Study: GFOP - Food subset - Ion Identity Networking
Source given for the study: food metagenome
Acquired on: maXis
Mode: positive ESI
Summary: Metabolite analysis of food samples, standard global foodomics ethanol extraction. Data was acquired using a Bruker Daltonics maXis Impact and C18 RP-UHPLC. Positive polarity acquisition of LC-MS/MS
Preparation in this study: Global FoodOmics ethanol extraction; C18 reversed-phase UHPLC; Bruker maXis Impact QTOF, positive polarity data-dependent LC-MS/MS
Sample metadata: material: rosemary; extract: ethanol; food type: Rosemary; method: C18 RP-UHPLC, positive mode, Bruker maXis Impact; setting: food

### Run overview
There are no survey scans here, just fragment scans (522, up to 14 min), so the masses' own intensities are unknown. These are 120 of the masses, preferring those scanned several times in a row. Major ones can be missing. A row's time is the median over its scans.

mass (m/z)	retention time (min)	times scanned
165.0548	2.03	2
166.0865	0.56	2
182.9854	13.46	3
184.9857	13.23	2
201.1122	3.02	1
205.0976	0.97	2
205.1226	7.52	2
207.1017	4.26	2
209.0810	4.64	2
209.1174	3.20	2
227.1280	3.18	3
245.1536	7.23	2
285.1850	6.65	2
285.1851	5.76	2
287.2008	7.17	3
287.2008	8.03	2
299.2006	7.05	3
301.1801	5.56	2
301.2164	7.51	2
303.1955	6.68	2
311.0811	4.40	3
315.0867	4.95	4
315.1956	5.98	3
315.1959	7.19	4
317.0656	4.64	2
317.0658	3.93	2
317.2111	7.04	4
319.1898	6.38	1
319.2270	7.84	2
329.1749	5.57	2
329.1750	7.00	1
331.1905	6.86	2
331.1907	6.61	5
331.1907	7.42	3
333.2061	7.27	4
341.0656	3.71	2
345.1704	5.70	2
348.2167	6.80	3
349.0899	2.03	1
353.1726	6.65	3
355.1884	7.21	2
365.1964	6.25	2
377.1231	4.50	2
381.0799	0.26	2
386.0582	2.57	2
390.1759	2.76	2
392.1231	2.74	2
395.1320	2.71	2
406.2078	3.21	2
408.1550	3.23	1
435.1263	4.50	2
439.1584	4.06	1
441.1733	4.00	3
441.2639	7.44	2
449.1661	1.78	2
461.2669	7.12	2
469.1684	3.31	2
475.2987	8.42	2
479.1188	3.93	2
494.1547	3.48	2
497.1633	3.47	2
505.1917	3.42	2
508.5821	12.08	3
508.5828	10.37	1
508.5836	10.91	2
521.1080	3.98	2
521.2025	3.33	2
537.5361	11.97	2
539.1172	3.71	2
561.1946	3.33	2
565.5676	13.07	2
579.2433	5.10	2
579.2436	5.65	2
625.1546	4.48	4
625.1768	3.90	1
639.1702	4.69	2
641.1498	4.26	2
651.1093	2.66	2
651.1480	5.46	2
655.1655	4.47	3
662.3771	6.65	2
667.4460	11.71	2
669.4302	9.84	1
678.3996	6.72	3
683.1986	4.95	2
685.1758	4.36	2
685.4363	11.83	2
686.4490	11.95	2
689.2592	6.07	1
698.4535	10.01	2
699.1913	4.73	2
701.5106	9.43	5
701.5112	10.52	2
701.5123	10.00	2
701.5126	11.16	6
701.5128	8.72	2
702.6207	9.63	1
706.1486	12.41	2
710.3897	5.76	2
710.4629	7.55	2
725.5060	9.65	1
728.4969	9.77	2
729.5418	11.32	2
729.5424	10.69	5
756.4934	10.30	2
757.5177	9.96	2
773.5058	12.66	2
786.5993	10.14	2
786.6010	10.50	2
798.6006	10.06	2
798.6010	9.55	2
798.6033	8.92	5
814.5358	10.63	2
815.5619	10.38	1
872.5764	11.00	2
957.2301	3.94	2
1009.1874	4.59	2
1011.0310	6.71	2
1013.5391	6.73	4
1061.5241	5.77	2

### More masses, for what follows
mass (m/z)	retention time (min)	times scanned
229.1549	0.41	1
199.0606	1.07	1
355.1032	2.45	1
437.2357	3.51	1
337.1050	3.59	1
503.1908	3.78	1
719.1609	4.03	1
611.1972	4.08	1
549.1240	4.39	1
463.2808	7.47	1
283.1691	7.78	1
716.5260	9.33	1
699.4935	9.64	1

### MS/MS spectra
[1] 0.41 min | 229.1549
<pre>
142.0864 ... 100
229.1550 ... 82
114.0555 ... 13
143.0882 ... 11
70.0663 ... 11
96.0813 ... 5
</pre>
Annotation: Assigned product ions: 142.0864 C7H12NO2+, 114.0555 C5H8NO2+, 96.0813 C6H10N+. [M]+ of C11H21N2O3; best candidate, uncertain: Tmap, CC(C(=O)N1CCCC1C(=O)[O-])[N+](C)(C)C.
Structure candidates, most likely first: 68% Tmap, CC(C(=O)N1CCCC1C(=O)[O-])[N+](C)(C)C as [M]+; 3% C[N+](C)(C)CCC(=O)N1CCCC1C(=O)O as [M]+ (in silico); 29% not listed

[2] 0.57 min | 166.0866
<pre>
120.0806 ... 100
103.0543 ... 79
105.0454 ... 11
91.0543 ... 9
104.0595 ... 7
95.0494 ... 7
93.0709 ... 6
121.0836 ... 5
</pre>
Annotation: Losses: CH2O2 (formic acid (or H2O + CO)) to 120.0806, C2H5NO2 (glycine) to 91.0543. Marker ions: 120.0806 phenylalanine immonium, 91.0543 benzyl/tropylium. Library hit: Phenylalanine; C9H11NO2; [M+H]+; NC(Cc1ccccc1)C(=O)O.

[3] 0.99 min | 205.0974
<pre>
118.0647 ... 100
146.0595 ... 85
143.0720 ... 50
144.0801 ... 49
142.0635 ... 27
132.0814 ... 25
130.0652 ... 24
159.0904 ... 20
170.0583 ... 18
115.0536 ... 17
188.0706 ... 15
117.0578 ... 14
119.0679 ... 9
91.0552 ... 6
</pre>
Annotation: Assigned ions: 146.0595 C9H8NO+, 118.0647 C8H8N+. Tryptophan, C11H12N2O2, [M+H]+, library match (level 2). SMILES NC(Cc1c[nH]c2ccccc12)C(=O)O Regioisomers cannot be ruled out by MS2.

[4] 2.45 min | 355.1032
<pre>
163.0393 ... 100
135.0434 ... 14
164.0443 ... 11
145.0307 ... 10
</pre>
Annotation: Assigned product ions: 163.0393 C9H7O3+, 135.0434 C8H7O2+. [M+H]+, C16H18O9, O=C(C=Cc1ccc(O)c(O)c1)OC1CC(O)(C(=O)O)CC(O)C1O, Chlorogenic Acid [level 2] Ambiguous: Cryptochlorogenic acid (O=C(C=Cc1ccc(O)c(O)c1)OC1C(O)CC(O)(C(=O)O)CC1O) fits too.

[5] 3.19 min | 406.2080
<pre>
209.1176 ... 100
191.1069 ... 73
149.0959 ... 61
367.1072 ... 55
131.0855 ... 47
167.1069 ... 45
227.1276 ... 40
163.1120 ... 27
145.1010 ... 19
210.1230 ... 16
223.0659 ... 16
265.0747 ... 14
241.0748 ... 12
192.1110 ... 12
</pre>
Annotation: Fragment formulas: 209.1176 C12H17O3+, 191.1069 C12H15O2+, 149.0959 C10H13O+. [M+NH4]+ of C18H28O9; probably 12:4+3O fatty acyl hexoside, O=C(O)CC1CCC(=O)C1CC=CCCOC1OC(CO)C(O)C(O)C1O or a near isomer. Class: Fatty Acyls.
Structure candidates for C18H28O9 [M+NH4]+, most likely first: 11% 12:4+3O fatty acyl hexoside, O=C(O)CC1CCC(=O)C1CC=CCCOC1OC(CO)C(O)C(O)C1O; 6% CC=CC(CC1C(=O)CCC1CC(=O)O)OC1OC(CO)C(O)C(O)C1O; 4% beta-Glucopyranosyl-11-hydroxyjasmonic acid, CC(C=CCC1C(=O)CCC1CC(=O)O)OC1OC(CO)C(O)C(O)C1O; 3% O=C(O)CC1CCC(=O)C1CC=CCCOC1C(CO)OC(O)C(O)C1O; 76% not listed

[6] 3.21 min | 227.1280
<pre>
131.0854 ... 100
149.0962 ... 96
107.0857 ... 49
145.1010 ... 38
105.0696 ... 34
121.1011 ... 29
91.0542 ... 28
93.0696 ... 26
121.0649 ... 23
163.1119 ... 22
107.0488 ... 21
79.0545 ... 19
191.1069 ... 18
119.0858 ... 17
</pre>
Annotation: Peaks explained: 149.0962 C10H13O+, 131.0854 C10H11+. Putatively 12-hydroxyjasmonic acid (C12H18O4, [M+H]+): O=C(O)CC1CCC(=O)C1CC=CCCO No standard was run, so an isomer is possible.

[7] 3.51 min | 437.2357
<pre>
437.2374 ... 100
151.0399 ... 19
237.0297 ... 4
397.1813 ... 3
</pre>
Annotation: [M+Na]+ of C18H38O10, probably Nonaethylene glycol, OCCOCCOCCOCCOCCOCCOCCOCCOCCO. This ion alone may not settle the call.

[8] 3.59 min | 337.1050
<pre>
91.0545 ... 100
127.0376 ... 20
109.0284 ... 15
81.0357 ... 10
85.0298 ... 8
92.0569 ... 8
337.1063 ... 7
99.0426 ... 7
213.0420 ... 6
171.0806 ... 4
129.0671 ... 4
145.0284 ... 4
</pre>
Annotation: [M+Na]+ of C18H18O5; probably p-Hydroxyphenethyl trans-ferulate, COc1cc(C=CC(=O)OCCc2ccc(O)cc2)ccc1O or a near isomer. This scan alone may not settle the call.
Structure candidates for C18H18O5 [M+Na]+, most likely first: 12% p-Hydroxyphenethyl trans-ferulate, COc1cc(C=CC(=O)OCCc2ccc(O)cc2)ccc1O; 88% not listed

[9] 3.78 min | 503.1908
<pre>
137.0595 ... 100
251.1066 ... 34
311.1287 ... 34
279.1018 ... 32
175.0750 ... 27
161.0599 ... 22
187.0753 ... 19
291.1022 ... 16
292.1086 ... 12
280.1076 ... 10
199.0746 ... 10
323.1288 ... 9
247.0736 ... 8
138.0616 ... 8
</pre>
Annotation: Assigned ions: 311.1287 C19H19O4+, 251.1066 C17H15O2+, 137.0595 C8H9O2+. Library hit: Dehydrodiconiferyl alcohol 4-O-beta-D-glucopyranoside; C26H32O11; [M+H-H2O]+; COc1cc(C2Oc3c(OC)cc(C=CCO)cc3C2CO)ccc1OC1OC(CO)C(O)C(O)C1O. Stereochemistry is not determined.

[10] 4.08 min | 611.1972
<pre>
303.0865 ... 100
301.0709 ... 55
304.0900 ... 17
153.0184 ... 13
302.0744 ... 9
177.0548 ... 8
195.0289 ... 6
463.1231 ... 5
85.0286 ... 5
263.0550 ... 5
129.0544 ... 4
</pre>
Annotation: Fragments: 303.0865 C16H15O6+, 301.0709 C16H13O6+, 153.0184 C7H5O4+. [M+H]+ of C28H34O15; a weak lead is Hesperidin, COc1ccc(C2CC(=O)c3c(O)cc(OC4OC(COC5OC(C)C(O)C(O)C5O)C(O)C(O)C4O)cc3O2)cc1O or something close to it.

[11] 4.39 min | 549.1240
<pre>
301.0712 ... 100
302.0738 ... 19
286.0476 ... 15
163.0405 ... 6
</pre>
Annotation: [M+H]+ of C25H24O14; a weak lead is Luteolin 4'-methyl ether 7-(6''-malonylglucoside), COc1ccc(-c2cc(=O)c3c(O)cc(OC4OC(COC(=O)CC(=O)O)C(O)C(O)C4O)cc3o2)cc1O or something close to it. Class: Flavonoids.
Structure candidates, most likely first: 17% Luteolin 4'-methyl ether 7-(6''-malonylglucoside), COc1ccc(-c2cc(=O)c3c(O)cc(OC4OC(COC(=O)CC(=O)O)C(O)C(O)C4O)cc3o2)cc1O as [M+H]+; 6% Chrysoeriol 7-O-(6''-malonyl-glucoside), COc1cc(-c2cc(=O)c3c(O)cc(OC4OC(COC(=O)CC(=O)O)C(O)C(O)C4O)cc3o2)ccc1O as [M+H]+; 5% Peonidin 3-(6''-malonyl-glucoside), COc1cc(-c2[o+]c3cc(O)cc(O)c3cc2OC2OC(COC(=O)CC(=O)O)C(O)C(O)C2O)ccc1O as [M]+; 72% not listed

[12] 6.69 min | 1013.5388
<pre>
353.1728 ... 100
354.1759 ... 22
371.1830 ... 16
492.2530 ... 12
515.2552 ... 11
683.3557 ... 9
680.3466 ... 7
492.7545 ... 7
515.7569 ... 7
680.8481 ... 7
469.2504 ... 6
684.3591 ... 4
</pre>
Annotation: Tentatively the lipid LPG 18:3 (C24H43O9P, [2M+H]+). This ion alone may not settle the call.

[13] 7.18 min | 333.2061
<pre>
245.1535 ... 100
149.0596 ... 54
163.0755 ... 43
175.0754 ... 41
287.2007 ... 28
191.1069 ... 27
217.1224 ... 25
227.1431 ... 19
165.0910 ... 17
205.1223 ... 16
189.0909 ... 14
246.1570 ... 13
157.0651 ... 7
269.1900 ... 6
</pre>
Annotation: Mass differences fit CH2O2 to 287.2007. Fragments: 287.2007 C19H27O2+, 245.1535 C16H21O2+, 191.1069 C12H15O2+, 175.0754 C11H11O2+, 163.0755 C10H11O2+, 149.0596 C9H9O2+. [M+H]+ of C20H28O4; best candidate, uncertain: Carnosic acid, CC(C)c1cc2c(c(O)c1O)C1(C(=O)O)CCCC(C)(C)C1CC2.
Structure candidates for C20H28O4 [M+H]+, most likely first: 52% Carnosic acid, CC(C)c1cc2c(c(O)c1O)C1(C(=O)O)CCCC(C)(C)C1CC2; 9% CC(C)c1cc(O)c2c(c1O)CCC1C(C)(C)CCCC21C(=O)O; 9% CC(C)c1cc2c(c(O)c1O)C1(OC=O)CCCC(C)(C)C1CC2; 30% not listed

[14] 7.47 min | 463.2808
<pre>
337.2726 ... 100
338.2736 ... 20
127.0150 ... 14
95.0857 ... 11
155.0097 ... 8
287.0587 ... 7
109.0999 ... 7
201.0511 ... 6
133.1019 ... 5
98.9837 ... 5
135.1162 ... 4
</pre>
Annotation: Assigned ions: 337.2726 C21H37O3+, 155.0097 C3H8O5P+, 127.0150 C2H8O4P+, 95.0857 C7H11+. [M+H]+ of C23H43O7P; a weak lead is CCCCCC=CCC=CCCCCCCCC(=O)OCC(O)COP(=O)(O)OCC or something close to it.
Structure candidates for C23H43O7P [M+H]+, most likely first: 41% CCCCCC=CCC=CCCCCCCCC(=O)OCC(O)COP(=O)(O)OCC; 5% CCCCCC=CCC=CCCCCCCCC(=O)OC(CO)COP(=O)(O)OCC (in silico); 54% not listed

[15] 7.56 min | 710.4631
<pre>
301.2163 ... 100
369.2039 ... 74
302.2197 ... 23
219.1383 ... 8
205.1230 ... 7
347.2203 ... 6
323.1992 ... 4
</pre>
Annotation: [2M+NH4]+ of C21H30O4; a weak lead is COc1c(C(C)C)cc2c(c1O)C1(C(=O)O)CCCC(C)(C)C1CC2 or something close to it. This ion alone may not settle the call.

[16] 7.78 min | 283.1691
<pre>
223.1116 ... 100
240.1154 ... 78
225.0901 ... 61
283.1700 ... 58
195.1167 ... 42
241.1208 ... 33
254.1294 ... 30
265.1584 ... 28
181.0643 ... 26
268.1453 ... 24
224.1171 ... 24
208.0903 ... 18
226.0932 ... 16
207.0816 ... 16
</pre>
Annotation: Mass differences fit H2O to 265.1584. Peaks explained: 265.1584 C19H21O+, 225.0901 C15H13O2+, 223.1116 C16H15O+, 195.1167 C15H15+. [M+H]+ of C19H22O2; best candidate, uncertain: Miltirone, CC(C)C1=Cc2ccc3c(c2C(=O)C1=O)CCCC3(C)C.
Structure candidates for C19H22O2 [M+H]+, most likely first: 61% Miltirone, CC(C)C1=Cc2ccc3c(c2C(=O)C1=O)CCCC3(C)C; 39% not listed

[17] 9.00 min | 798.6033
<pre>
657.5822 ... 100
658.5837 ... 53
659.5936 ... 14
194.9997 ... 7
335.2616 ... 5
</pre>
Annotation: Lipid: PE 40:3 (C45H84NO8P, [M+H]+). Sum composition; the individual chains are not resolved.

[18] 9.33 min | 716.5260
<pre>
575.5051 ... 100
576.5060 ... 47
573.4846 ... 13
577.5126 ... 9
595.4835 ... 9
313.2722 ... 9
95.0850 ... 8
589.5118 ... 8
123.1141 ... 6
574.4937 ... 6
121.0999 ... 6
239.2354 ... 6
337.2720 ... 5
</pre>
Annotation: phosphatidylethanolamine; PE 34:2; C39H74NO8P; [M+H]+.

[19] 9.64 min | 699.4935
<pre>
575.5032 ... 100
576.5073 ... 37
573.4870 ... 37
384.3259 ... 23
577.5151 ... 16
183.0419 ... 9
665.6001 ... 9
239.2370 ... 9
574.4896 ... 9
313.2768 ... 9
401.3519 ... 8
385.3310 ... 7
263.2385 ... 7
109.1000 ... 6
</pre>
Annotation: [M+H]+ of C39H71O8P; a weak lead is CCC=CCC=CCC=CCCCCCCCC(=O)OC(COC(=O)CCCCCCCCCCCCCCC)COP(=O)(O)OCC or something close to it. This scan alone may not settle the call.
Structure candidates for C39H71O8P [M+H]+, most likely first: 41% CCC=CCC=CCC=CCCCCCCCC(=O)OC(COC(=O)CCCCCCCCCCCCCCC)COP(=O)(O)OCC; 59% not listed

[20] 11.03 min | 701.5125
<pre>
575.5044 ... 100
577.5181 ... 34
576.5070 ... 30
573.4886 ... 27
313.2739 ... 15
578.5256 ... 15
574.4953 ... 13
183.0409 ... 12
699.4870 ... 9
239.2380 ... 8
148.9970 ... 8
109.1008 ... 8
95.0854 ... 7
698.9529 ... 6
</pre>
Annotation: Assigned ions: 577.5181 C37H69O4+, 575.5044 C37H67O4+, 573.4886 C37H65O4+. [M+H]+ of C39H73O8P; a weak lead is 1-palmitoyl-2-linoleoyl-glycero-3-phosphoethanol, CCCCCC=CCC=CCCCCCCCC(=O)OC(COC(=O)CCCCCCCCCCCCCCC)COP(=O)(O)OCC or something close to it. Class: Glycerophospholipids.

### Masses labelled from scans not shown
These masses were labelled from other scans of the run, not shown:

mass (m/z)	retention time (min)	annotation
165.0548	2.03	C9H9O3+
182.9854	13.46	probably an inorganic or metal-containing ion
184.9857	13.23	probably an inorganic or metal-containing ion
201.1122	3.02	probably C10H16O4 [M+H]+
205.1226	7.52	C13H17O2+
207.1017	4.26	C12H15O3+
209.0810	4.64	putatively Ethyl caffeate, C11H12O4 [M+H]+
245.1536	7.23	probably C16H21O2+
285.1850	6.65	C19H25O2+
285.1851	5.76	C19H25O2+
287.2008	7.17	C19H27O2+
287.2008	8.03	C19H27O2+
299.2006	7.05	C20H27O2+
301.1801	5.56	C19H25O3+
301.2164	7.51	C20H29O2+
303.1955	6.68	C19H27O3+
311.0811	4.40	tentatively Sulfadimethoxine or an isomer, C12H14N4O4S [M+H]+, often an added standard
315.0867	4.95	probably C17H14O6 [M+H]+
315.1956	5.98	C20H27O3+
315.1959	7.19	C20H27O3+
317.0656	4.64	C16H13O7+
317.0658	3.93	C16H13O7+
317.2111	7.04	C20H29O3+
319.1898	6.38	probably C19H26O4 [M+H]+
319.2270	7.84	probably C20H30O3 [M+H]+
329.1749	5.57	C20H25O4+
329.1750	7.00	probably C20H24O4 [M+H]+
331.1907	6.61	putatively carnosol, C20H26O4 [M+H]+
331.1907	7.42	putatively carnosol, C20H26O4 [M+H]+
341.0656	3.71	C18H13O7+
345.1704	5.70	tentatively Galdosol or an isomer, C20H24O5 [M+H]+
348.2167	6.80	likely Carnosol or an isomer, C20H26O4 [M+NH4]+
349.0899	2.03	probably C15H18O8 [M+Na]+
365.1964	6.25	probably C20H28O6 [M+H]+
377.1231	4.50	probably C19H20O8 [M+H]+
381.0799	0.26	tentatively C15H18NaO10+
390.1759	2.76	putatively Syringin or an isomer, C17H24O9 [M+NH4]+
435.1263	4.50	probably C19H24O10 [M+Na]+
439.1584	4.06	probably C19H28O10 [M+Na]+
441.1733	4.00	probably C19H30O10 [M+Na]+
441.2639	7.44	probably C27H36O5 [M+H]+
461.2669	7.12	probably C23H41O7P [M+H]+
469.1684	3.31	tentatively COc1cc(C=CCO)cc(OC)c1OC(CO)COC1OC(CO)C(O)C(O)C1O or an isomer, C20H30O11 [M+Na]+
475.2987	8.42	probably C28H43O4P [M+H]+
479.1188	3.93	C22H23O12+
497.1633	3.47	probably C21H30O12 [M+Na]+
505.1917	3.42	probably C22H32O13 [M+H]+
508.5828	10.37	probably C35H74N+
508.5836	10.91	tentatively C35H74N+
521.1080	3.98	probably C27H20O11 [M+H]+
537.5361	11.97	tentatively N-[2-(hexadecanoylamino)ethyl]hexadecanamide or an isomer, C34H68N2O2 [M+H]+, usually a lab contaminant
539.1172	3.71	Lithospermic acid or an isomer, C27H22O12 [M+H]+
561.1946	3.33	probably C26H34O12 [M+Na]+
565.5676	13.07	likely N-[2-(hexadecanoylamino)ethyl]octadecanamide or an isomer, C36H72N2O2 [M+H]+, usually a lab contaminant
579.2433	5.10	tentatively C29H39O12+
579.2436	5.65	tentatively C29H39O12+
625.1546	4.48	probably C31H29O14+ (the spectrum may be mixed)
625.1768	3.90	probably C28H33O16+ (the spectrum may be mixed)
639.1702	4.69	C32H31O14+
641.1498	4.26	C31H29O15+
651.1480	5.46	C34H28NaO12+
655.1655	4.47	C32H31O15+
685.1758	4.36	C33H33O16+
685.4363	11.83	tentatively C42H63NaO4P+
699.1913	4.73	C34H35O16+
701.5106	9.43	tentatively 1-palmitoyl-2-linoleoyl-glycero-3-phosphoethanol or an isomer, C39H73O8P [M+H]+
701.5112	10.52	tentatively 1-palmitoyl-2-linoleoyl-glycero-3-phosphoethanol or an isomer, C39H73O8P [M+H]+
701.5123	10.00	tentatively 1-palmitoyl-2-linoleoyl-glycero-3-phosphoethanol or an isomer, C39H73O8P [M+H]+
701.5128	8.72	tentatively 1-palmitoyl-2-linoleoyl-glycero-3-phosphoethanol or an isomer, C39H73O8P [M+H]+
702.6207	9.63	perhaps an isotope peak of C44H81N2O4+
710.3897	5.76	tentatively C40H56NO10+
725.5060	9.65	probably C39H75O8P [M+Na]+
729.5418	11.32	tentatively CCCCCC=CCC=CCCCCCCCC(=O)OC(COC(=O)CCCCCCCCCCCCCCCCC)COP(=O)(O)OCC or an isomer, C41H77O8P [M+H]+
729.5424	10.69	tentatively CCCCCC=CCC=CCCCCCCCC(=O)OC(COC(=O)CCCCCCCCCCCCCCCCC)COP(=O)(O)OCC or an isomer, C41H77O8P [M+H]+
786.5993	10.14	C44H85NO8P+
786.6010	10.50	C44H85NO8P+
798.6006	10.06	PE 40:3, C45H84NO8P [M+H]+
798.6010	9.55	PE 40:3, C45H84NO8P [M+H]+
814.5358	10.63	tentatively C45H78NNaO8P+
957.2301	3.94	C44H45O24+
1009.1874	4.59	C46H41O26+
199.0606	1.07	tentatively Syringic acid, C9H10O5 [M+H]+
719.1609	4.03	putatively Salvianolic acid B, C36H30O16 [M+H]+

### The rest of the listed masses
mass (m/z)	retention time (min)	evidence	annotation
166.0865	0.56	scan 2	putatively Phenylalanine, C9H11NO2 [M+H]+
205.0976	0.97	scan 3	putatively Tryptophan, C11H12N2O2 [M+H]+
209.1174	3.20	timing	probably [M+H-H2O]+ of the molecule that gives 227.1280 (putatively 12-hydroxyjasmonic acid)
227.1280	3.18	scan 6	putatively 12-hydroxyjasmonic acid, C12H18O4 [M+H]+
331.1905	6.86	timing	probably [M+H]+ of the molecule that gives 348.2167 (likely Carnosol or an isomer)
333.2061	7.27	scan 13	tentatively Carnosic acid, C20H28O4 [M+H]+
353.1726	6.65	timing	probably [M+Na]+ of the molecule that gives 331.1907 (putatively carnosol)
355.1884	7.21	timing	probably [M+Na]+ of the molecule that gives 333.2061 (tentatively Carnosic acid)
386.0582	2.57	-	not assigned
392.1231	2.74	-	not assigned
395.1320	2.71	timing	probably [M+Na]+ of the molecule that gives 390.1759 (putatively Syringin or an isomer)
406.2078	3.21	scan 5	likely 12:4+3O fatty acyl hexoside or an isomer, C18H28O9 [M+NH4]+
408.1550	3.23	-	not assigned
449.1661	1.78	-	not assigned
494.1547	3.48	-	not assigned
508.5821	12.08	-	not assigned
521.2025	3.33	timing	probably [M+H-H2O]+ of the molecule that gives 561.1946 (C26H34O12)
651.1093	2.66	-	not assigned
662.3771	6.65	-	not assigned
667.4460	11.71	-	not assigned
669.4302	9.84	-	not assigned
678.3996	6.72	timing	probably [2M+NH4]+ of the molecule that gives 348.2167 (likely Carnosol or an isomer)
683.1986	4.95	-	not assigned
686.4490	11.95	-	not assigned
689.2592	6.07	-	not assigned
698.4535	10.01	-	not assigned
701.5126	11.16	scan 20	tentatively 1-palmitoyl-2-linoleoyl-glycero-3-phosphoethanol or an isomer, C39H73O8P [M+H]+
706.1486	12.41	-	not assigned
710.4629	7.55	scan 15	tentatively COc1c(C(C)C)cc2c(c1O)C1(C(=O)O)CCCC(C)(C)C1CC2 or an isomer, C21H30O4 [2M+NH4]+
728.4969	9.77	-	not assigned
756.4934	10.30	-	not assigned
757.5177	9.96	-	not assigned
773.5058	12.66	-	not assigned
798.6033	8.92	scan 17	PE 40:3, C45H84NO8P [M+H]+
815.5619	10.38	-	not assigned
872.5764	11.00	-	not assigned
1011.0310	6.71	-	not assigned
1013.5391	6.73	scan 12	tentatively LPG 18:3, C24H43O9P [2M+H]+
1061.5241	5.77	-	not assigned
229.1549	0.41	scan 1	tentatively Tmap, C11H21N2O3 [M]+
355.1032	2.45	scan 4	putatively Chlorogenic Acid or an isomer, C16H18O9 [M+H]+
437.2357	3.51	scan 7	likely Nonaethylene glycol, C18H38O10 [M+Na]+, usually a lab contaminant
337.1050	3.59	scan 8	likely p-Hydroxyphenethyl trans-ferulate or an isomer, C18H18O5 [M+Na]+
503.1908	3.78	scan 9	putatively Dehydrodiconiferyl alcohol 4-O-beta-D-glucopyranoside or an isomer, C26H32O11 [M+H-H2O]+
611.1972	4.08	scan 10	tentatively Hesperidin or an isomer, C28H34O15 [M+H]+
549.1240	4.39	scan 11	tentatively Luteolin 4'-methyl ether 7-(6''-malonylglucoside) or an isomer, C25H24O14 [M+H]+
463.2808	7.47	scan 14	tentatively CCCCCC=CCC=CCCCCCCCC(=O)OCC(O)COP(=O)(O)OCC or an isomer, C23H43O7P [M+H]+
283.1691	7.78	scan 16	tentatively Miltirone, C19H22O2 [M+H]+
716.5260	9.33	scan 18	PE 34:2, C39H74NO8P [M+H]+
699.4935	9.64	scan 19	tentatively CCC=CCC=CCC=CCCCCCCCC(=O)OC(COC(=O)CCCCCCCCCCCCCCC)COP(=O)(O)OCC or an isomer, C39H71O8P [M+H]+

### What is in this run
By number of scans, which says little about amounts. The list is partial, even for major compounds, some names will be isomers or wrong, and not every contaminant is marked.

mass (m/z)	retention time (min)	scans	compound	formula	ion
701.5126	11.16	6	tentatively 1-palmitoyl-2-linoleoyl-glycero-3-phosphoethanol or an isomer	C39H73O8P	[M+H]+
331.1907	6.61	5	putatively carnosol	C20H26O4	[M+H]+
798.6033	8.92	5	PE 40:3	C45H84NO8P	[M+H]+
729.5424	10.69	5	tentatively CCCCCC=CCC=CCCCCCCCC(=O)OC(COC(=O)CCCCCCCCCCCCCCCCC)COP(=O)(O)OCC or an isomer	C41H77O8P	[M+H]+
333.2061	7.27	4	tentatively Carnosic acid	C20H28O4	[M+H]+
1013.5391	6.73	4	tentatively LPG 18:3	C24H43O9P	[2M+H]+
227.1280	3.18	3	putatively 12-hydroxyjasmonic acid	C12H18O4	[M+H]+
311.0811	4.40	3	tentatively Sulfadimethoxine or an isomer, often an added standard	C12H14N4O4S	[M+H]+
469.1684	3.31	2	tentatively COc1cc(C=CCO)cc(OC)c1OC(CO)COC1OC(CO)C(O)C(O)C1O or an isomer	C20H30O11	[M+Na]+
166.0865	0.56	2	putatively Phenylalanine	C9H11NO2	[M+H]+
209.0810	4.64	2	putatively Ethyl caffeate	C11H12O4	[M+H]+
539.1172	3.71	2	Lithospermic acid or an isomer	C27H22O12	[M+H]+
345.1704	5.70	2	tentatively Galdosol or an isomer	C20H24O5	[M+H]+
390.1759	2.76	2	putatively Syringin or an isomer	C17H24O9	[M+NH4]+
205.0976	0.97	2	putatively Tryptophan	C11H12N2O2	[M+H]+
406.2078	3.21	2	likely 12:4+3O fatty acyl hexoside or an isomer	C18H28O9	[M+NH4]+
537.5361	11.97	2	tentatively N-[2-(hexadecanoylamino)ethyl]hexadecanamide or an isomer, usually a lab contaminant	C34H68N2O2	[M+H]+
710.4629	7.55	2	tentatively COc1c(C(C)C)cc2c(c1O)C1(C(=O)O)CCCC(C)(C)C1CC2 or an isomer	C21H30O4	[2M+NH4]+
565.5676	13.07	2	likely N-[2-(hexadecanoylamino)ethyl]octadecanamide or an isomer, usually a lab contaminant	C36H72N2O2	[M+H]+
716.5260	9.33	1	PE 34:2	C39H74NO8P	[M+H]+
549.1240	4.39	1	tentatively Luteolin 4'-methyl ether 7-(6''-malonylglucoside) or an isomer	C25H24O14	[M+H]+
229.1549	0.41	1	tentatively Tmap	C11H21N2O3	[M]+
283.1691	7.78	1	tentatively Miltirone	C19H22O2	[M+H]+
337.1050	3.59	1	likely p-Hydroxyphenethyl trans-ferulate or an isomer	C18H18O5	[M+Na]+
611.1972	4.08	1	tentatively Hesperidin or an isomer	C28H34O15	[M+H]+
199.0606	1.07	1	tentatively Syringic acid	C9H10O5	[M+H]+
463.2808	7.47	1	tentatively CCCCCC=CCC=CCCCCCCCC(=O)OCC(O)COP(=O)(O)OCC or an isomer	C23H43O7P	[M+H]+
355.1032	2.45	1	putatively Chlorogenic Acid or an isomer	C16H18O9	[M+H]+
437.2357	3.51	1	likely Nonaethylene glycol, usually a lab contaminant	C18H38O10	[M+Na]+
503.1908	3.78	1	putatively Dehydrodiconiferyl alcohol 4-O-beta-D-glucopyranoside or an isomer	C26H32O11	[M+H-H2O]+
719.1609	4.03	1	putatively Salvianolic acid B	C36H30O16	[M+H]+
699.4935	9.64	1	tentatively CCC=CCC=CCC=CCCCCCCCC(=O)OC(COC(=O)CCCCCCCCCCCCCCC)COP(=O)(O)OCC or an isomer	C39H71O8P	[M+H]+